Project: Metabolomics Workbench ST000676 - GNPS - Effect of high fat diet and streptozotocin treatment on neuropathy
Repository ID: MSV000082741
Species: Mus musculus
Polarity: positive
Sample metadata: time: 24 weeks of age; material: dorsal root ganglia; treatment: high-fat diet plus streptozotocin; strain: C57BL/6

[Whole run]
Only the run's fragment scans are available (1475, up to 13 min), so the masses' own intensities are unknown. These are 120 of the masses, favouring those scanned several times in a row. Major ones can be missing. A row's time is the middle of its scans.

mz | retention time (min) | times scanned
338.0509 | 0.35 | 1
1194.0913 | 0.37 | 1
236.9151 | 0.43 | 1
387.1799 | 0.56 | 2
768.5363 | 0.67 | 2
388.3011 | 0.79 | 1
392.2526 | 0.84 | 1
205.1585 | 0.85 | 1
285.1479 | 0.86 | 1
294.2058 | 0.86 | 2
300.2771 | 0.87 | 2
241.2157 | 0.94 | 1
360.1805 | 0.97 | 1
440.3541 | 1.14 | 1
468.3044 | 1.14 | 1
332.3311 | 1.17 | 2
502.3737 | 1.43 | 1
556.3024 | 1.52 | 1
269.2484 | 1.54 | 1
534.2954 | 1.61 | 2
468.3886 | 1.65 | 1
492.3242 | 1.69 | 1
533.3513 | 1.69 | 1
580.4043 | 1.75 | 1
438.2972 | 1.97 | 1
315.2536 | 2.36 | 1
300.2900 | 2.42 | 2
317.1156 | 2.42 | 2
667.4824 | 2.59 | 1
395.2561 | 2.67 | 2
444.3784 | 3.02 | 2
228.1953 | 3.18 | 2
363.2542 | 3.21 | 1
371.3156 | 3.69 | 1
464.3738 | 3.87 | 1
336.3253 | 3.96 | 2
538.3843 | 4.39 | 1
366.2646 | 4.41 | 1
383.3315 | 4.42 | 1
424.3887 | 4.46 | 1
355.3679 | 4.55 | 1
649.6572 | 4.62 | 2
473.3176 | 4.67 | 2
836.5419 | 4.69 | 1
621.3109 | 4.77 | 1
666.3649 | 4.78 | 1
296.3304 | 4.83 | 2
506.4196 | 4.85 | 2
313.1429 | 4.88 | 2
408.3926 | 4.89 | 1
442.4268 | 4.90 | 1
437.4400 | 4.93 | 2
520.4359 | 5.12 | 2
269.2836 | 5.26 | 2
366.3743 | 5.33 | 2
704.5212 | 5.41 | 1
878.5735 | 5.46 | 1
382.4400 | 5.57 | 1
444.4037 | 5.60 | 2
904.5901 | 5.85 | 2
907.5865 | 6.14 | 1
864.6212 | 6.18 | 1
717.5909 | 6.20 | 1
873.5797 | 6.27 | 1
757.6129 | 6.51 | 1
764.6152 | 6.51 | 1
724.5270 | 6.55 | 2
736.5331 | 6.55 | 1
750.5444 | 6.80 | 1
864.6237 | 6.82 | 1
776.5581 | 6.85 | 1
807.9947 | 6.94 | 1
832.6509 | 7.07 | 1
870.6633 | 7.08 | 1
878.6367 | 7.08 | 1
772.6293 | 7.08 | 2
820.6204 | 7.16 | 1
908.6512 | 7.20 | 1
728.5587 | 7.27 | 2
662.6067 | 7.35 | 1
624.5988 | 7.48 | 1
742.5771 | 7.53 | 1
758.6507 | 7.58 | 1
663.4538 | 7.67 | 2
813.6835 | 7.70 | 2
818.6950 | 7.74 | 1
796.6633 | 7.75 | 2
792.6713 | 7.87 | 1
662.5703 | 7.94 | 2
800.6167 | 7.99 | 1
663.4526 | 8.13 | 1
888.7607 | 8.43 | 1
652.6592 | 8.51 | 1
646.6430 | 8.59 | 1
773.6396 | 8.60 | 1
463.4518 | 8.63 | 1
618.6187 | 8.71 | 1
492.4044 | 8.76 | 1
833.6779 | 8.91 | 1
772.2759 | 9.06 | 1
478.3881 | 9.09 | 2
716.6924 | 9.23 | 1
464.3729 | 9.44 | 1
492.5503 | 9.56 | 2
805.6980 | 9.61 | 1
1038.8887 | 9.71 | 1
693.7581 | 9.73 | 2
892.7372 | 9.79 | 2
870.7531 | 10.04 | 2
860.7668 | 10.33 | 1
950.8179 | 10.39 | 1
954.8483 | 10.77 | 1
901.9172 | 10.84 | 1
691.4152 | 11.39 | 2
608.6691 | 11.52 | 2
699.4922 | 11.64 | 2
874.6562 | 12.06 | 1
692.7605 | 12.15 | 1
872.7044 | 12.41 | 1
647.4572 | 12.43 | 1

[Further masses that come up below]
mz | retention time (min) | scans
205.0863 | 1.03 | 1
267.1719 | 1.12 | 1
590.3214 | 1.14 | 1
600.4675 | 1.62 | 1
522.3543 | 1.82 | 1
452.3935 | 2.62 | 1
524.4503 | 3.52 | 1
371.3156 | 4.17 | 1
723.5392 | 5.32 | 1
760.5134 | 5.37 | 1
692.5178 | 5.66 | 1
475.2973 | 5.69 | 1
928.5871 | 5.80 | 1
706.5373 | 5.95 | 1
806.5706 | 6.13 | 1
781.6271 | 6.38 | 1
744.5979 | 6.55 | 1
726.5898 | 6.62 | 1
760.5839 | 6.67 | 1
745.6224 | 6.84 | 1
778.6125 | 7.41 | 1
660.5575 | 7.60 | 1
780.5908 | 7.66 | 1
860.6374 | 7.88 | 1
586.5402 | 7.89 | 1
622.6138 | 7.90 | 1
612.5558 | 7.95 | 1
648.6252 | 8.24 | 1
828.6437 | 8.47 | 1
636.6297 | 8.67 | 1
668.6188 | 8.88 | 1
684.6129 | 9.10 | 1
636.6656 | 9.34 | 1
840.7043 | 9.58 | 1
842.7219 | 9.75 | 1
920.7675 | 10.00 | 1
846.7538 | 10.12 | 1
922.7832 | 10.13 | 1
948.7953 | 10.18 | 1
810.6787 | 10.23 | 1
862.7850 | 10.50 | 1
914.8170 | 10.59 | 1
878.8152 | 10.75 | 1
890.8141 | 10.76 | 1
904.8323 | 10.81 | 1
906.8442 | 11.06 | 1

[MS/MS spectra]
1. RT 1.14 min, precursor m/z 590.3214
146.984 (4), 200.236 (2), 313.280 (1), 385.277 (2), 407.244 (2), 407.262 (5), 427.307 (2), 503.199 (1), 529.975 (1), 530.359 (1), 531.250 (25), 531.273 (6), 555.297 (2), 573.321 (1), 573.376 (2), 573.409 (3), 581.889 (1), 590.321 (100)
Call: A weak lead: LPC 22:6, C30H50NO7P, [M+Na]+. Confidence 0.58.
Assigned peaks:
  590.321: precursor
  531.273: C27H43NNaO6P+•
  531.250: C27H41NaO7P+ loss of C3H9N
  146.984: C4H4O4P+

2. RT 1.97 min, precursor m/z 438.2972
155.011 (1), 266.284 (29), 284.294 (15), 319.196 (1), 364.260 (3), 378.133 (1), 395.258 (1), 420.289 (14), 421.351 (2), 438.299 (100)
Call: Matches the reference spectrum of LPE O-16:1: C21H44NO6P, ion [M+H]+.
Assigned peaks:
  438.299: precursor
  420.289: C21H43NO5P+ loss of H2O
  364.260: C18H39NO4P+ loss of C3H6O2
  284.294: C18H38NO+ loss of C3H7O5P
  266.284: C18H36N+ loss of C3H9O6P
  155.011: C3H8O5P+

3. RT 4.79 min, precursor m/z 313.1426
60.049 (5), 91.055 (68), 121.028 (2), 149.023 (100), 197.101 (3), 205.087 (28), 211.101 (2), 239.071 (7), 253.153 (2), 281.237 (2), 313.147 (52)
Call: [M+H]+ of C19H20O4; probably Benzyl butyl phthalate, CCCCOC(=O)c1ccccc1C(=O)OCc1ccccc1 or a near isomer. Confidence 0.72.
Assigned peaks:
  313.147: precursor
  239.071: C15H11O3+ loss of C4H10O
  205.087: C12H13O3+ loss of C7H8O
  149.023: C8H5O3+ loss of C11H16O
  91.055: C7H7+

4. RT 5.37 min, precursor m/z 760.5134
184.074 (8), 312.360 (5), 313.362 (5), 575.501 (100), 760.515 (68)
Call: Fragments are those of a phosphatidylserine. Mass fits PS 34:2, C40H74NO10P, as [M+H]+.
Assigned peaks:
  760.515: precursor
  575.501: C37H67O4+ loss of C3H8NO6P

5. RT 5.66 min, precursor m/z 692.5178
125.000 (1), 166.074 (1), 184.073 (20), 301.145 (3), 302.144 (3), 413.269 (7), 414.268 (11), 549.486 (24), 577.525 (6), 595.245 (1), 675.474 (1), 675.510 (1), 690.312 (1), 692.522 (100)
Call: Level 3: PC 29:0 | C37H74NO8P | [M+H]+.
Assigned peaks:
  692.522: precursor
  549.486: C35H65O4+
  413.269: C19H42O7P+
  301.145: C18H21O4+
  184.073: C5H15NO4P+

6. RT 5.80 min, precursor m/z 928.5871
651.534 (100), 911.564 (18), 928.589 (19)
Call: A weak lead: PI 40:6, C49H83O13P, [M+NH4]+. Confidence 0.58.
Assigned peaks:
  928.589: precursor
  911.564: C49H84O13P+ loss of NH3

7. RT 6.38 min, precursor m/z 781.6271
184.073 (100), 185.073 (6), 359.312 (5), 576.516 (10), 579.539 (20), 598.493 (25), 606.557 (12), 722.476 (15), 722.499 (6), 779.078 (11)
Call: Probably SM 40:4;O2, C45H85N2O6P, as [M+H]+. Confidence 0.76.
Assigned peaks:
  606.557: C35H77NO4P+ loss of C10H9NO2
  184.073: C5H15NO4P+

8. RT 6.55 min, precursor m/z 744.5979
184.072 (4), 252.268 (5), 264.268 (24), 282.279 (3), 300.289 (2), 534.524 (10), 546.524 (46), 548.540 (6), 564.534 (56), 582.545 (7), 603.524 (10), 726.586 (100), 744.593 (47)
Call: A weak lead: HexCer 36:1;O3, C42H81NO9, [M+H]+. Confidence 0.54.
Assigned peaks:
  744.593: precursor
  726.586: C42H80NO8+ loss of H2O
  582.545: C36H72NO4+ loss of C6H10O5
  564.534: C36H70NO3+ loss of C6H12O6
  548.540: C36H70NO2+ loss of C6H12O7
  546.524: C36H68NO2+ loss of C6H14O7
  534.524: C35H68NO2+
  264.268: C18H34N+
  252.268: C17H34N+

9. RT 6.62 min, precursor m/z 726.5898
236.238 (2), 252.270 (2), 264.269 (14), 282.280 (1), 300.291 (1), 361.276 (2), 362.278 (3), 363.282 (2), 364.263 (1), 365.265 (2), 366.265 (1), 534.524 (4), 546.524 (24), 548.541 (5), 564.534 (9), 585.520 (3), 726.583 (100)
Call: Appears at about the same time as scan 8, and together they fit one molecule, C42H81NO9, as [M+H]+ there and [M+H-H2O]+ here. Going by this scan only: The fragments point to hexosylceramide: HexCer 18:1;O2/18:1, C42H79NO8, [M+H]+.
Assigned peaks:
  726.583: precursor
  564.534: C36H70NO3+ loss of C6H10O5
  548.541: C36H70NO2+ loss of C6H10O6
  546.524: C36H68NO2+ loss of C6H12O6
  534.524: C35H68NO2+ loss of C7H12O6
  364.263: C25H34NO+
  300.291: C18H38NO2+
  282.280: C18H36NO+
  264.269: C18H34N+
  252.270: C17H34N+
  236.238: C16H30N+

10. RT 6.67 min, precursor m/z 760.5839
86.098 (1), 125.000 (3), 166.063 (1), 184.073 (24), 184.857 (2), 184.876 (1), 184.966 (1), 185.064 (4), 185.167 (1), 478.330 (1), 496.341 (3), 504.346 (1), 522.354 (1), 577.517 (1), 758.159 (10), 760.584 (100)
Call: Fragments are those of a phosphatidylcholine. Mass fits PC 34:1, C42H82NO8P, as [M+H]+.
Assigned peaks:
  760.584: precursor
  577.517: C37H69O4+ loss of C5H14NO4P
  504.346: C26H51NO6P+
  496.341: C24H51NO7P+
  184.073: C5H15NO4P+
  125.000: C2H6O4P+

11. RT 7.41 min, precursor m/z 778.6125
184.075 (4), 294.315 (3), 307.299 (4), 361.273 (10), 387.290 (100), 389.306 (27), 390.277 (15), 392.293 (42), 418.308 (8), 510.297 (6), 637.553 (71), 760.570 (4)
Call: Probably HexCer 38:1;O2, C44H85NO8, as [M+Na]+. This ion alone may not settle the call. Confidence 0.71.
Assigned peaks:
  389.306: C25H41O3+
  387.290: C25H39O3+

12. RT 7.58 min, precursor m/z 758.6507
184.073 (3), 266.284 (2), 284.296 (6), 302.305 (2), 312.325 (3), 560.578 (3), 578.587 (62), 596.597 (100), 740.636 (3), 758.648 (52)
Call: Probably HexCer 38:0;O2, C44H87NO8, as [M+H]+. Confidence 0.85.
Assigned peaks:
  758.648: precursor
  596.597: C38H78NO3+ loss of C6H10O5
  578.587: C38H76NO2+ loss of C6H12O6
  284.296: C18H38NO+

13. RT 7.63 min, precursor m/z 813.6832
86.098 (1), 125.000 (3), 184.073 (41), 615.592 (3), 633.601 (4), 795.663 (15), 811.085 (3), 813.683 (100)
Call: sphingomyelin; SM 42:2;O2; C47H93N2O6P; [M+H]+. Sum composition; the individual chains are not resolved.
Assigned peaks:
  813.683: precursor
  633.601: C45H77O+
  184.073: C5H15NO4P+
  125.000: C2H6O4P+

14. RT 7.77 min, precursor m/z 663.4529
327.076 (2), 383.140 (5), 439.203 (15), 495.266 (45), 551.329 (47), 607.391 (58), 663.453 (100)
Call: [M+H]+, C42H63O4P, C(C)(C)(C)c1ccc(OP(=O)(Oc2ccc(C(C)(C)C)cc2C(C)(C)C)Oc2ccc(C(C)(C)C)cc2C(C)(C)C)c(C(C)(C)C)c1, Tris(2,4-di-tert-butylphenyl)phosphate [level 2]. Class: Organic phosphoric acids and derivatives.
Assigned peaks:
  663.453: precursor
  607.391: C38H56O4P+ loss of C4H8
  551.329: C34H48O4P+ loss of C8H16
  495.266: C30H40O4P+ loss of C12H24
  439.203: C26H32O4P+
  383.140: C22H24O4P+

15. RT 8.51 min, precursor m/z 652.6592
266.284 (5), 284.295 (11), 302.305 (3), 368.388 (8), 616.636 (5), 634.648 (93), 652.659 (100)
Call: Cer 42:0;O2, C42H85NO3, [M+H]+ (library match). Class: ceramide.
Assigned peaks:
  652.659: precursor
  634.648: C42H84NO2+ loss of H2O
  616.636: C42H82NO+ loss of 2 H2O
  368.388: C24H50NO+
  302.305: C18H40NO2+
  284.295: C18H38NO+
  266.284: C18H36N+

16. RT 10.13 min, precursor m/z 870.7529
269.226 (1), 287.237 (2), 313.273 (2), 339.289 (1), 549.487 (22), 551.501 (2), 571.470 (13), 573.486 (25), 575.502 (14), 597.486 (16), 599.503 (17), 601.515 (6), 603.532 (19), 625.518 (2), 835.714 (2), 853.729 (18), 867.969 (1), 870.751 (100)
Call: triacylglycerol; TG 52:5; C55H96O6; [M+NH4]+.
Assigned peaks:
  870.751: precursor
  853.729: C55H97O6+ loss of NH3
  835.714: C55H95O5+ loss of H2O + NH3
  625.518: C41H69O4+
  603.532: C39H71O4+
  599.503: C39H67O4+
  597.486: C39H65O4+
  575.502: C37H67O4+
  573.486: C37H65O4+
  571.470: C37H63O4+
  551.501: C35H67O4+
  549.487: C35H65O4+
  339.289: C21H39O3+
  313.273: C19H37O3+
  287.237: C20H31O+
  269.226: C20H29+

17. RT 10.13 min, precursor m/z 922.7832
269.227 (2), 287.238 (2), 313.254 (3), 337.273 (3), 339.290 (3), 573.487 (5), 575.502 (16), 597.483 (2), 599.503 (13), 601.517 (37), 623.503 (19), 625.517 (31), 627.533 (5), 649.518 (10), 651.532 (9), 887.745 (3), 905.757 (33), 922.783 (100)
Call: Lipid: TG 56:7 (C59H100O6, [M+NH4]+).
Assigned peaks:
  922.783: precursor
  905.757: C59H101O6+ loss of NH3
  887.745: C59H99O5+ loss of H2O + NH3
  651.532: C43H71O4+
  649.518: C43H69O4+
  627.533: C41H71O4+
  625.517: C41H69O4+
  623.503: C41H67O4+
  601.517: C39H69O4+
  599.503: C39H67O4+
  575.502: C37H67O4+
  573.487: C37H65O4+
  339.290: C21H39O3+
  337.273: C21H37O3+
  313.254: C22H33O+
  287.238: C20H31O+
  269.227: C20H29+

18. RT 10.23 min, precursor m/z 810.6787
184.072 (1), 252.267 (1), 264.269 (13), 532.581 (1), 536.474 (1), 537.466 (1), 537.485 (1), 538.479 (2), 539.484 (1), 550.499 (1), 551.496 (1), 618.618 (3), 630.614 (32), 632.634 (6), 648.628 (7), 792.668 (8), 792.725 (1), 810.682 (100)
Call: The fragments point to hexosylceramide: HexCer 18:1;O2/24:1, C48H91NO8, [M+H]+.
Assigned peaks:
  810.682: precursor
  792.668: C48H90NO7+ loss of H2O
  648.628: C42H82NO3+ loss of C6H10O5
  632.634: C42H82NO2+ loss of C6H10O6
  630.614: C46H78+•
  618.618: C41H80NO2+ loss of C7H12O6
  537.485: C34H65O4+
  264.269: C18H34N+
  252.267: C17H34N+

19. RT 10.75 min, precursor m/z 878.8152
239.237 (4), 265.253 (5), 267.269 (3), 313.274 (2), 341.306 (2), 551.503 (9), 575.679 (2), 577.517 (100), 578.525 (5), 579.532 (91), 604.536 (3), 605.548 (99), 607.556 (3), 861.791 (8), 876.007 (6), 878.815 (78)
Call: Lipid: TG 52:1 (C55H104O6, [M+NH4]+).
Assigned peaks:
  878.815: precursor
  861.791: C55H105O6+ loss of NH3
  605.548: C39H73O4+
  579.532: C37H71O4+
  577.517: C37H69O4+
  551.503: C35H67O4+
  265.253: C18H33O+

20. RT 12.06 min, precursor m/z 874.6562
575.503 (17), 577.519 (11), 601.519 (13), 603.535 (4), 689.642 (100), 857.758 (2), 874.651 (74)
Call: Fragments are those of a phosphatidylserine. Mass fits PS 42:1, C48H92NO10P, as [M+H]+.
Assigned peaks:
  874.651: precursor
  689.642: C45H85O4+ loss of C3H8NO6P
  603.535: C39H71O4+
  601.519: C39H69O4+
  577.519: C37H69O4+
  575.503: C37H67O4+

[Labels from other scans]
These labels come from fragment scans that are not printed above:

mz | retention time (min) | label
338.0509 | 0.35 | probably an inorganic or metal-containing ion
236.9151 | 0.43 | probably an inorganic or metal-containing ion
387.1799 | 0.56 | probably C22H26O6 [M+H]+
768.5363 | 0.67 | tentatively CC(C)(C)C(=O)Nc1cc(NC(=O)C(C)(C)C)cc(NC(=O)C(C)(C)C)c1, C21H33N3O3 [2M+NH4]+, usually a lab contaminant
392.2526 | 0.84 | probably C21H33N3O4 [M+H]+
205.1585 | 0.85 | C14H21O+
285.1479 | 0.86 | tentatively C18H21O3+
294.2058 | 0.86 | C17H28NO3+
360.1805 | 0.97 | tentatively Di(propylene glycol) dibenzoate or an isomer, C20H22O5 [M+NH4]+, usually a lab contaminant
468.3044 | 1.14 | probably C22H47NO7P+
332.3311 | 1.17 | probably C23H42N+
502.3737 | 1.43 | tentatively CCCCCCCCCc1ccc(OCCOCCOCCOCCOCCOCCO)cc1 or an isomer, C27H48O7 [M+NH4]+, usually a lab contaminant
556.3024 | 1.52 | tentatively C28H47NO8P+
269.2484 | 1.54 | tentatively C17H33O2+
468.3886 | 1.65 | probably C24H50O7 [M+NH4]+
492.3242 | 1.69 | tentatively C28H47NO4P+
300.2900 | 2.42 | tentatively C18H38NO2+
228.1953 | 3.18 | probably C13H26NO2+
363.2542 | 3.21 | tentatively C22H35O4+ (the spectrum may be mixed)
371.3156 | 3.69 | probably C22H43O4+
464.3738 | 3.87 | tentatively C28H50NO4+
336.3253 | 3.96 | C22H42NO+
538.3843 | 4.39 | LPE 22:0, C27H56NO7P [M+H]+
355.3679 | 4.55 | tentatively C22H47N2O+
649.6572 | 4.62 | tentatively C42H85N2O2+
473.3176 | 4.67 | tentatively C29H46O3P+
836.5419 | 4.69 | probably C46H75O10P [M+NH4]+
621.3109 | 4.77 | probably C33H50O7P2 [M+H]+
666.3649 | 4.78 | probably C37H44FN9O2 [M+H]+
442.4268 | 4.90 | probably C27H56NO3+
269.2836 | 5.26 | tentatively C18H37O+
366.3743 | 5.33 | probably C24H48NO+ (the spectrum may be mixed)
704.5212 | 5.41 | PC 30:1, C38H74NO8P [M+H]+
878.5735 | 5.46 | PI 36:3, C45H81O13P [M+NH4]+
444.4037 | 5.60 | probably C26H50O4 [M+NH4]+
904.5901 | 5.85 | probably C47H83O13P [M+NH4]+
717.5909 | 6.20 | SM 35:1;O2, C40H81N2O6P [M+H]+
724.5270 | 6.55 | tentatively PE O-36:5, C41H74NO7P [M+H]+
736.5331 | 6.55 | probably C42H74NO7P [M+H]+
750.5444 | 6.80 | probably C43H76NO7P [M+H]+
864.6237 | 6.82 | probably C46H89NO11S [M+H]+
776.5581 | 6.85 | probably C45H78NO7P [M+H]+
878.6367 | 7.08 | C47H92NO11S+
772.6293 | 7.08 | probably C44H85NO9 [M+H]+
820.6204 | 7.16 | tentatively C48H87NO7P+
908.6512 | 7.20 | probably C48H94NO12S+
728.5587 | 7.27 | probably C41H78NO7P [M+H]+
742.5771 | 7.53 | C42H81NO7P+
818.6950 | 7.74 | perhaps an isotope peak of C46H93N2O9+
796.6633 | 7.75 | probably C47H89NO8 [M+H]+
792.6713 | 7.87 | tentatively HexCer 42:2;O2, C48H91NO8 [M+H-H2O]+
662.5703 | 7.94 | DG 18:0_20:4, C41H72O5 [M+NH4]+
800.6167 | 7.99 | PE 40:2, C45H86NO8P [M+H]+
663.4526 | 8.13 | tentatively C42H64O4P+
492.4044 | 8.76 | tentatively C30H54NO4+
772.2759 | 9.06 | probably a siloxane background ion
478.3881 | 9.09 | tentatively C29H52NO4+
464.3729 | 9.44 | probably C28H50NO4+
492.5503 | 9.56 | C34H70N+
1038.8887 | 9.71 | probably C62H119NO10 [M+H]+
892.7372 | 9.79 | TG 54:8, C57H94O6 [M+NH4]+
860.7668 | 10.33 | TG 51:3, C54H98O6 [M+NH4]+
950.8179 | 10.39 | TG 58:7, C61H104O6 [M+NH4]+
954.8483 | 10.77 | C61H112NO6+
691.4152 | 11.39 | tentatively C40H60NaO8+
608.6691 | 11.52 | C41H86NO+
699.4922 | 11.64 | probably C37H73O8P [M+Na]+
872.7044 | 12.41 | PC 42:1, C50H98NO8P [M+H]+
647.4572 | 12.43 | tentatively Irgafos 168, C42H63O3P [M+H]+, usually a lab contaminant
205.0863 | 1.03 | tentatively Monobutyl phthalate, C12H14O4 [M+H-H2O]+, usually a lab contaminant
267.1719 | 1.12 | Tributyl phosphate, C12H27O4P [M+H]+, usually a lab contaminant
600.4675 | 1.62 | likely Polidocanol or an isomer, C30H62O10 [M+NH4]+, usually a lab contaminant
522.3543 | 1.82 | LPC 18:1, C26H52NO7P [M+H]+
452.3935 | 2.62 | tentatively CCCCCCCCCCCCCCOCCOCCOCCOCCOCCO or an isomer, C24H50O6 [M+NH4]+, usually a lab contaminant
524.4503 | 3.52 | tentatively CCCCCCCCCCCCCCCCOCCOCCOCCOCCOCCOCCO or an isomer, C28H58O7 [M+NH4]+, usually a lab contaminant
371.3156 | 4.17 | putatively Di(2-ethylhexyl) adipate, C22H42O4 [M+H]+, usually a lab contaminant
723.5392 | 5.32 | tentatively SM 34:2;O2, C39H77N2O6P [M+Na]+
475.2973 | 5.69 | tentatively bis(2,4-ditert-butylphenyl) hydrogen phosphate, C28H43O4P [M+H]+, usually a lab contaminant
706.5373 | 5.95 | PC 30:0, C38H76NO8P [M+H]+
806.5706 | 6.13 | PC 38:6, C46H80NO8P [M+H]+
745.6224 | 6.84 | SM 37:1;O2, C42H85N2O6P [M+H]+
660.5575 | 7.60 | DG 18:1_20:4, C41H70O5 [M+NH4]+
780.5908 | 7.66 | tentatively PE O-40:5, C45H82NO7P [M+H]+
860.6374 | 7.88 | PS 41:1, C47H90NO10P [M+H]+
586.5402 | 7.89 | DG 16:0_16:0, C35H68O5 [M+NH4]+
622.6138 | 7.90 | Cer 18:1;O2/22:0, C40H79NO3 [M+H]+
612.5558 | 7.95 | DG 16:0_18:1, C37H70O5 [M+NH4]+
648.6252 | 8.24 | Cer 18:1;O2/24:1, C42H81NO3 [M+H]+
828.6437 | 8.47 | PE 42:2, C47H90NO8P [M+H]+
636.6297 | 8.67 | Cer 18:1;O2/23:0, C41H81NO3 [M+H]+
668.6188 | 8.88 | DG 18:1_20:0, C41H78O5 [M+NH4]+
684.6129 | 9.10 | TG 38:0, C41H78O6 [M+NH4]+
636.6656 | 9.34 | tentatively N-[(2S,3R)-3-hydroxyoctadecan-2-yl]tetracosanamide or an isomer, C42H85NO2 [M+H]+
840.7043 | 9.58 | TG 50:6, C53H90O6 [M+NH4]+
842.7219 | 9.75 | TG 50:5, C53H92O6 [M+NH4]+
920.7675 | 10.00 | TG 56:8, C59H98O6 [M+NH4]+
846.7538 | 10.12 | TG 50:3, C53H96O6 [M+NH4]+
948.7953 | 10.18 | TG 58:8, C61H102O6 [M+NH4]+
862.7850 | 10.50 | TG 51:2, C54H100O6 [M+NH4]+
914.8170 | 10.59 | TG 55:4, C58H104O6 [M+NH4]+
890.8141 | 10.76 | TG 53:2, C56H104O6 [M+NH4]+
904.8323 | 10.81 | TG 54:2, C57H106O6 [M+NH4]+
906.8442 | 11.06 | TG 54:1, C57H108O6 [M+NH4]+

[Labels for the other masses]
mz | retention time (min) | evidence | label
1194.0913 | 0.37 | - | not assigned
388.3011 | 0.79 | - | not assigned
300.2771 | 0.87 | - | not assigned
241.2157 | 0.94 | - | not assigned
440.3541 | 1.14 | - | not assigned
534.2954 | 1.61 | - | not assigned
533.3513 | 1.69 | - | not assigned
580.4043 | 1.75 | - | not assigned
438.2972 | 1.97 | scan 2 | putatively LPE O-16:1, C21H44NO6P [M+H]+
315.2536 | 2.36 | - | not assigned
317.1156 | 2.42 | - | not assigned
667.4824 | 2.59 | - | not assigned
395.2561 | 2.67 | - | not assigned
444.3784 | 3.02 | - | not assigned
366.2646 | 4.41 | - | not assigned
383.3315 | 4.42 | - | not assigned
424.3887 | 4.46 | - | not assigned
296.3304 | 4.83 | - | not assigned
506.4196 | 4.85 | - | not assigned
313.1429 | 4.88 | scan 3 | likely Benzyl butyl phthalate or an isomer, C19H20O4 [M+H]+, usually a lab contaminant
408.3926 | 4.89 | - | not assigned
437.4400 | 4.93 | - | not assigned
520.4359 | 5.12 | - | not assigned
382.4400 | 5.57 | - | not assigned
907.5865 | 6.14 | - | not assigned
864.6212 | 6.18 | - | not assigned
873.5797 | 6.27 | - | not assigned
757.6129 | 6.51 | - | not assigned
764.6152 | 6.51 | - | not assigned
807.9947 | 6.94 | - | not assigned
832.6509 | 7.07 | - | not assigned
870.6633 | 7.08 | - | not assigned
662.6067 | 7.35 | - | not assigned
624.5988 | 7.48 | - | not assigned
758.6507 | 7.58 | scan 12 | likely HexCer 38:0;O2, C44H87NO8 [M+H]+
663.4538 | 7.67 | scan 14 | putatively Tris(2,4-di-tert-butylphenyl)phosphate, C42H63O4P [M+H]+, usually a lab contaminant
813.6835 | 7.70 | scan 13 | SM 42:2;O2, C47H93N2O6P [M+H]+
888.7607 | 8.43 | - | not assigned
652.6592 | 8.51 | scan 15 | putatively Cer 42:0;O2, C42H85NO3 [M+H]+
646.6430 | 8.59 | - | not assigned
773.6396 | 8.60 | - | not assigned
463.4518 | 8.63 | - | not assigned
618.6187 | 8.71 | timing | probably [M+H-H2O]+ of the molecule that gives 636.6297 (Cer 18:1;O2/23:0)
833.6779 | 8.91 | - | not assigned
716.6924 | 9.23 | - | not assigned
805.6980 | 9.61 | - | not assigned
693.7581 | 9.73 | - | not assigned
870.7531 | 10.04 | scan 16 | TG 52:5, C55H96O6 [M+NH4]+
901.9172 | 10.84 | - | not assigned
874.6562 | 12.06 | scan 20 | PS 42:1, C48H92NO10P [M+H]+
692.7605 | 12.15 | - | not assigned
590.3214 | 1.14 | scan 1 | tentatively LPC 22:6, C30H50NO7P [M+Na]+
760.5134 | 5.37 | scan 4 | PS 34:2, C40H74NO10P [M+H]+
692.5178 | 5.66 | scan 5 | PC 29:0, C37H74NO8P [M+H]+
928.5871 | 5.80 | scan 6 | tentatively PI 40:6, C49H83O13P [M+NH4]+
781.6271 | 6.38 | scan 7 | likely SM 40:4;O2, C45H85N2O6P [M+H]+
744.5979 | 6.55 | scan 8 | tentatively HexCer 36:1;O3, C42H81NO9 [M+H]+
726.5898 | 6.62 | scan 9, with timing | HexCer 18:1;O2/18:1, C42H79NO8 [M+H]+, though it may just be [M+H-H2O]+ of the molecule that gives 744.5979 (tentatively HexCer 36:1;O3)
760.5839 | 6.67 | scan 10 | PC 34:1, C42H82NO8P [M+H]+
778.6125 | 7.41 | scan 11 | likely HexCer 38:1;O2, C44H85NO8 [M+Na]+
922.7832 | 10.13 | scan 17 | TG 56:7, C59H100O6 [M+NH4]+
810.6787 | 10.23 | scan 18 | HexCer 18:1;O2/24:1, C48H91NO8 [M+H]+
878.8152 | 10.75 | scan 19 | TG 52:1, C55H104O6 [M+NH4]+

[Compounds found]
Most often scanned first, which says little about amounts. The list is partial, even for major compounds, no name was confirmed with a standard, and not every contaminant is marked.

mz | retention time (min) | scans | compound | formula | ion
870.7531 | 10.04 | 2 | TG 52:5 | C55H96O6 | [M+NH4]+
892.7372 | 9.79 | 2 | TG 54:8 | C57H94O6 | [M+NH4]+
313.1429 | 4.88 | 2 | likely Benzyl butyl phthalate or an isomer, usually a lab contaminant | C19H20O4 | [M+H]+
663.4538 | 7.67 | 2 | putatively Tris(2,4-di-tert-butylphenyl)phosphate, usually a lab contaminant | C42H63O4P | [M+H]+
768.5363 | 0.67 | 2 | tentatively CC(C)(C)C(=O)Nc1cc(NC(=O)C(C)(C)C)cc(NC(=O)C(C)(C)C)c1, usually a lab contaminant | C21H33N3O3 | [2M+NH4]+
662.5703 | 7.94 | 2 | DG 18:0_20:4 | C41H72O5 | [M+NH4]+
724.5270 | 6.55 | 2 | tentatively PE O-36:5 | C41H74NO7P | [M+H]+
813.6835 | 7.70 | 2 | SM 42:2;O2 | C47H93N2O6P | [M+H]+
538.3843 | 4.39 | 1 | LPE 22:0 | C27H56NO7P | [M+H]+
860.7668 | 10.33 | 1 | TG 51:3 | C54H98O6 | [M+NH4]+
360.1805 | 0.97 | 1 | tentatively Di(propylene glycol) dibenzoate or an isomer, usually a lab contaminant | C20H22O5 | [M+NH4]+
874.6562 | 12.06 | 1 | PS 42:1 | C48H92NO10P | [M+H]+
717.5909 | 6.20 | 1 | SM 35:1;O2 | C40H81N2O6P | [M+H]+
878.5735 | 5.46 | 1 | PI 36:3 | C45H81O13P | [M+NH4]+
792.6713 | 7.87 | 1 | tentatively HexCer 42:2;O2 | C48H91NO8 | [M+H-H2O]+
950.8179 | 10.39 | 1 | TG 58:7 | C61H104O6 | [M+NH4]+
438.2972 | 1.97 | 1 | putatively LPE O-16:1 | C21H44NO6P | [M+H]+
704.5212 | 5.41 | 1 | PC 30:1 | C38H74NO8P | [M+H]+
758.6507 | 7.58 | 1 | likely HexCer 38:0;O2 | C44H87NO8 | [M+H]+
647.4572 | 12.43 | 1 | tentatively Irgafos 168, usually a lab contaminant | C42H63O3P | [M+H]+
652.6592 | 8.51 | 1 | putatively Cer 42:0;O2 | C42H85NO3 | [M+H]+
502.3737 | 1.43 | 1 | tentatively CCCCCCCCCc1ccc(OCCOCCOCCOCCOCCOCCO)cc1 or an isomer, usually a lab contaminant | C27H48O7 | [M+NH4]+
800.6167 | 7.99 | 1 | PE 40:2 | C45H86NO8P | [M+H]+
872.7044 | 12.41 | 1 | PC 42:1 | C50H98NO8P | [M+H]+
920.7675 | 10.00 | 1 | TG 56:8 | C59H98O6 | [M+NH4]+
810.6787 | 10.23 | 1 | HexCer 18:1;O2/24:1 | C48H91NO8 | [M+H]+
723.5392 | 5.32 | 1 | tentatively SM 34:2;O2 | C39H77N2O6P | [M+Na]+
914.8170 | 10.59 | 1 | TG 55:4 | C58H104O6 | [M+NH4]+
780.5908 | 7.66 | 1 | tentatively PE O-40:5 | C45H82NO7P | [M+H]+
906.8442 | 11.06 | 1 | TG 54:1 | C57H108O6 | [M+NH4]+
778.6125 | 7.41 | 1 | likely HexCer 38:1;O2 | C44H85NO8 | [M+Na]+
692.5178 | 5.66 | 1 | PC 29:0 | C37H74NO8P | [M+H]+
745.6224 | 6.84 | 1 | SM 37:1;O2 | C42H85N2O6P | [M+H]+
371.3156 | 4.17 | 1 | putatively Di(2-ethylhexyl) adipate, usually a lab contaminant | C22H42O4 | [M+H]+
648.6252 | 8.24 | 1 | Cer 18:1;O2/24:1 | C42H81NO3 | [M+H]+
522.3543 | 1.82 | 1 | LPC 18:1 | C26H52NO7P | [M+H]+
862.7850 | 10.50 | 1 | TG 51:2 | C54H100O6 | [M+NH4]+
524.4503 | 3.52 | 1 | tentatively CCCCCCCCCCCCCCCCOCCOCCOCCOCCOCCOCCO or an isomer, usually a lab contaminant | C28H58O7 | [M+NH4]+
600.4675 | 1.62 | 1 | likely Polidocanol or an isomer, usually a lab contaminant | C30H62O10 | [M+NH4]+
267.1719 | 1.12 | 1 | Tributyl phosphate, usually a lab contaminant | C12H27O4P | [M+H]+
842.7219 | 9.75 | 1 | TG 50:5 | C53H92O6 | [M+NH4]+
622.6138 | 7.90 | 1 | Cer 18:1;O2/22:0 | C40H79NO3 | [M+H]+
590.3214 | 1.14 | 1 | tentatively LPC 22:6 | C30H50NO7P | [M+Na]+
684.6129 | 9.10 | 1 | TG 38:0 | C41H78O6 | [M+NH4]+
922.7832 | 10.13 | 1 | TG 56:7 | C59H100O6 | [M+NH4]+
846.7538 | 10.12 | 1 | TG 50:3 | C53H96O6 | [M+NH4]+
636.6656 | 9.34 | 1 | tentatively N-[(2S,3R)-3-hydroxyoctadecan-2-yl]tetracosanamide or an isomer | C42H85NO2 | [M+H]+
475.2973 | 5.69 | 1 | tentatively bis(2,4-ditert-butylphenyl) hydrogen phosphate, usually a lab contaminant | C28H43O4P | [M+H]+
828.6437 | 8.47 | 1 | PE 42:2 | C47H90NO8P | [M+H]+
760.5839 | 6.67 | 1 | PC 34:1 | C42H82NO8P | [M+H]+
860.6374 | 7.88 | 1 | PS 41:1 | C47H90NO10P | [M+H]+
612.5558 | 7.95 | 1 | DG 16:0_18:1 | C37H70O5 | [M+NH4]+
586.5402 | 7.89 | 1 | DG 16:0_16:0 | C35H68O5 | [M+NH4]+
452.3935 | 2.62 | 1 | tentatively CCCCCCCCCCCCCCOCCOCCOCCOCCOCCO or an isomer, usually a lab contaminant | C24H50O6 | [M+NH4]+
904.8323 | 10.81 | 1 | TG 54:2 | C57H106O6 | [M+NH4]+
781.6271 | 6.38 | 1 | likely SM 40:4;O2 | C45H85N2O6P | [M+H]+
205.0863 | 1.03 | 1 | tentatively Monobutyl phthalate, usually a lab contaminant | C12H14O4 | [M+H-H2O]+
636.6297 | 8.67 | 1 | Cer 18:1;O2/23:0 | C41H81NO3 | [M+H]+
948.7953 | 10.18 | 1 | TG 58:8 | C61H102O6 | [M+NH4]+
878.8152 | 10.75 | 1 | TG 52:1 | C55H104O6 | [M+NH4]+
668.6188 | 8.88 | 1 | DG 18:1_20:0 | C41H78O5 | [M+NH4]+
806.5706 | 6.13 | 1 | PC 38:6 | C46H80NO8P | [M+H]+
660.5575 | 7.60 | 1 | DG 18:1_20:4 | C41H70O5 | [M+NH4]+
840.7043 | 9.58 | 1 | TG 50:6 | C53H90O6 | [M+NH4]+
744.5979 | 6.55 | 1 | tentatively HexCer 36:1;O3 | C42H81NO9 | [M+H]+
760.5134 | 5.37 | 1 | PS 34:2 | C40H74NO10P | [M+H]+
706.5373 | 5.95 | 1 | PC 30:0 | C38H76NO8P | [M+H]+
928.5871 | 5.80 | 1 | tentatively PI 40:6 | C49H83O13P | [M+NH4]+
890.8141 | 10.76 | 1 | TG 53:2 | C56H104O6 | [M+NH4]+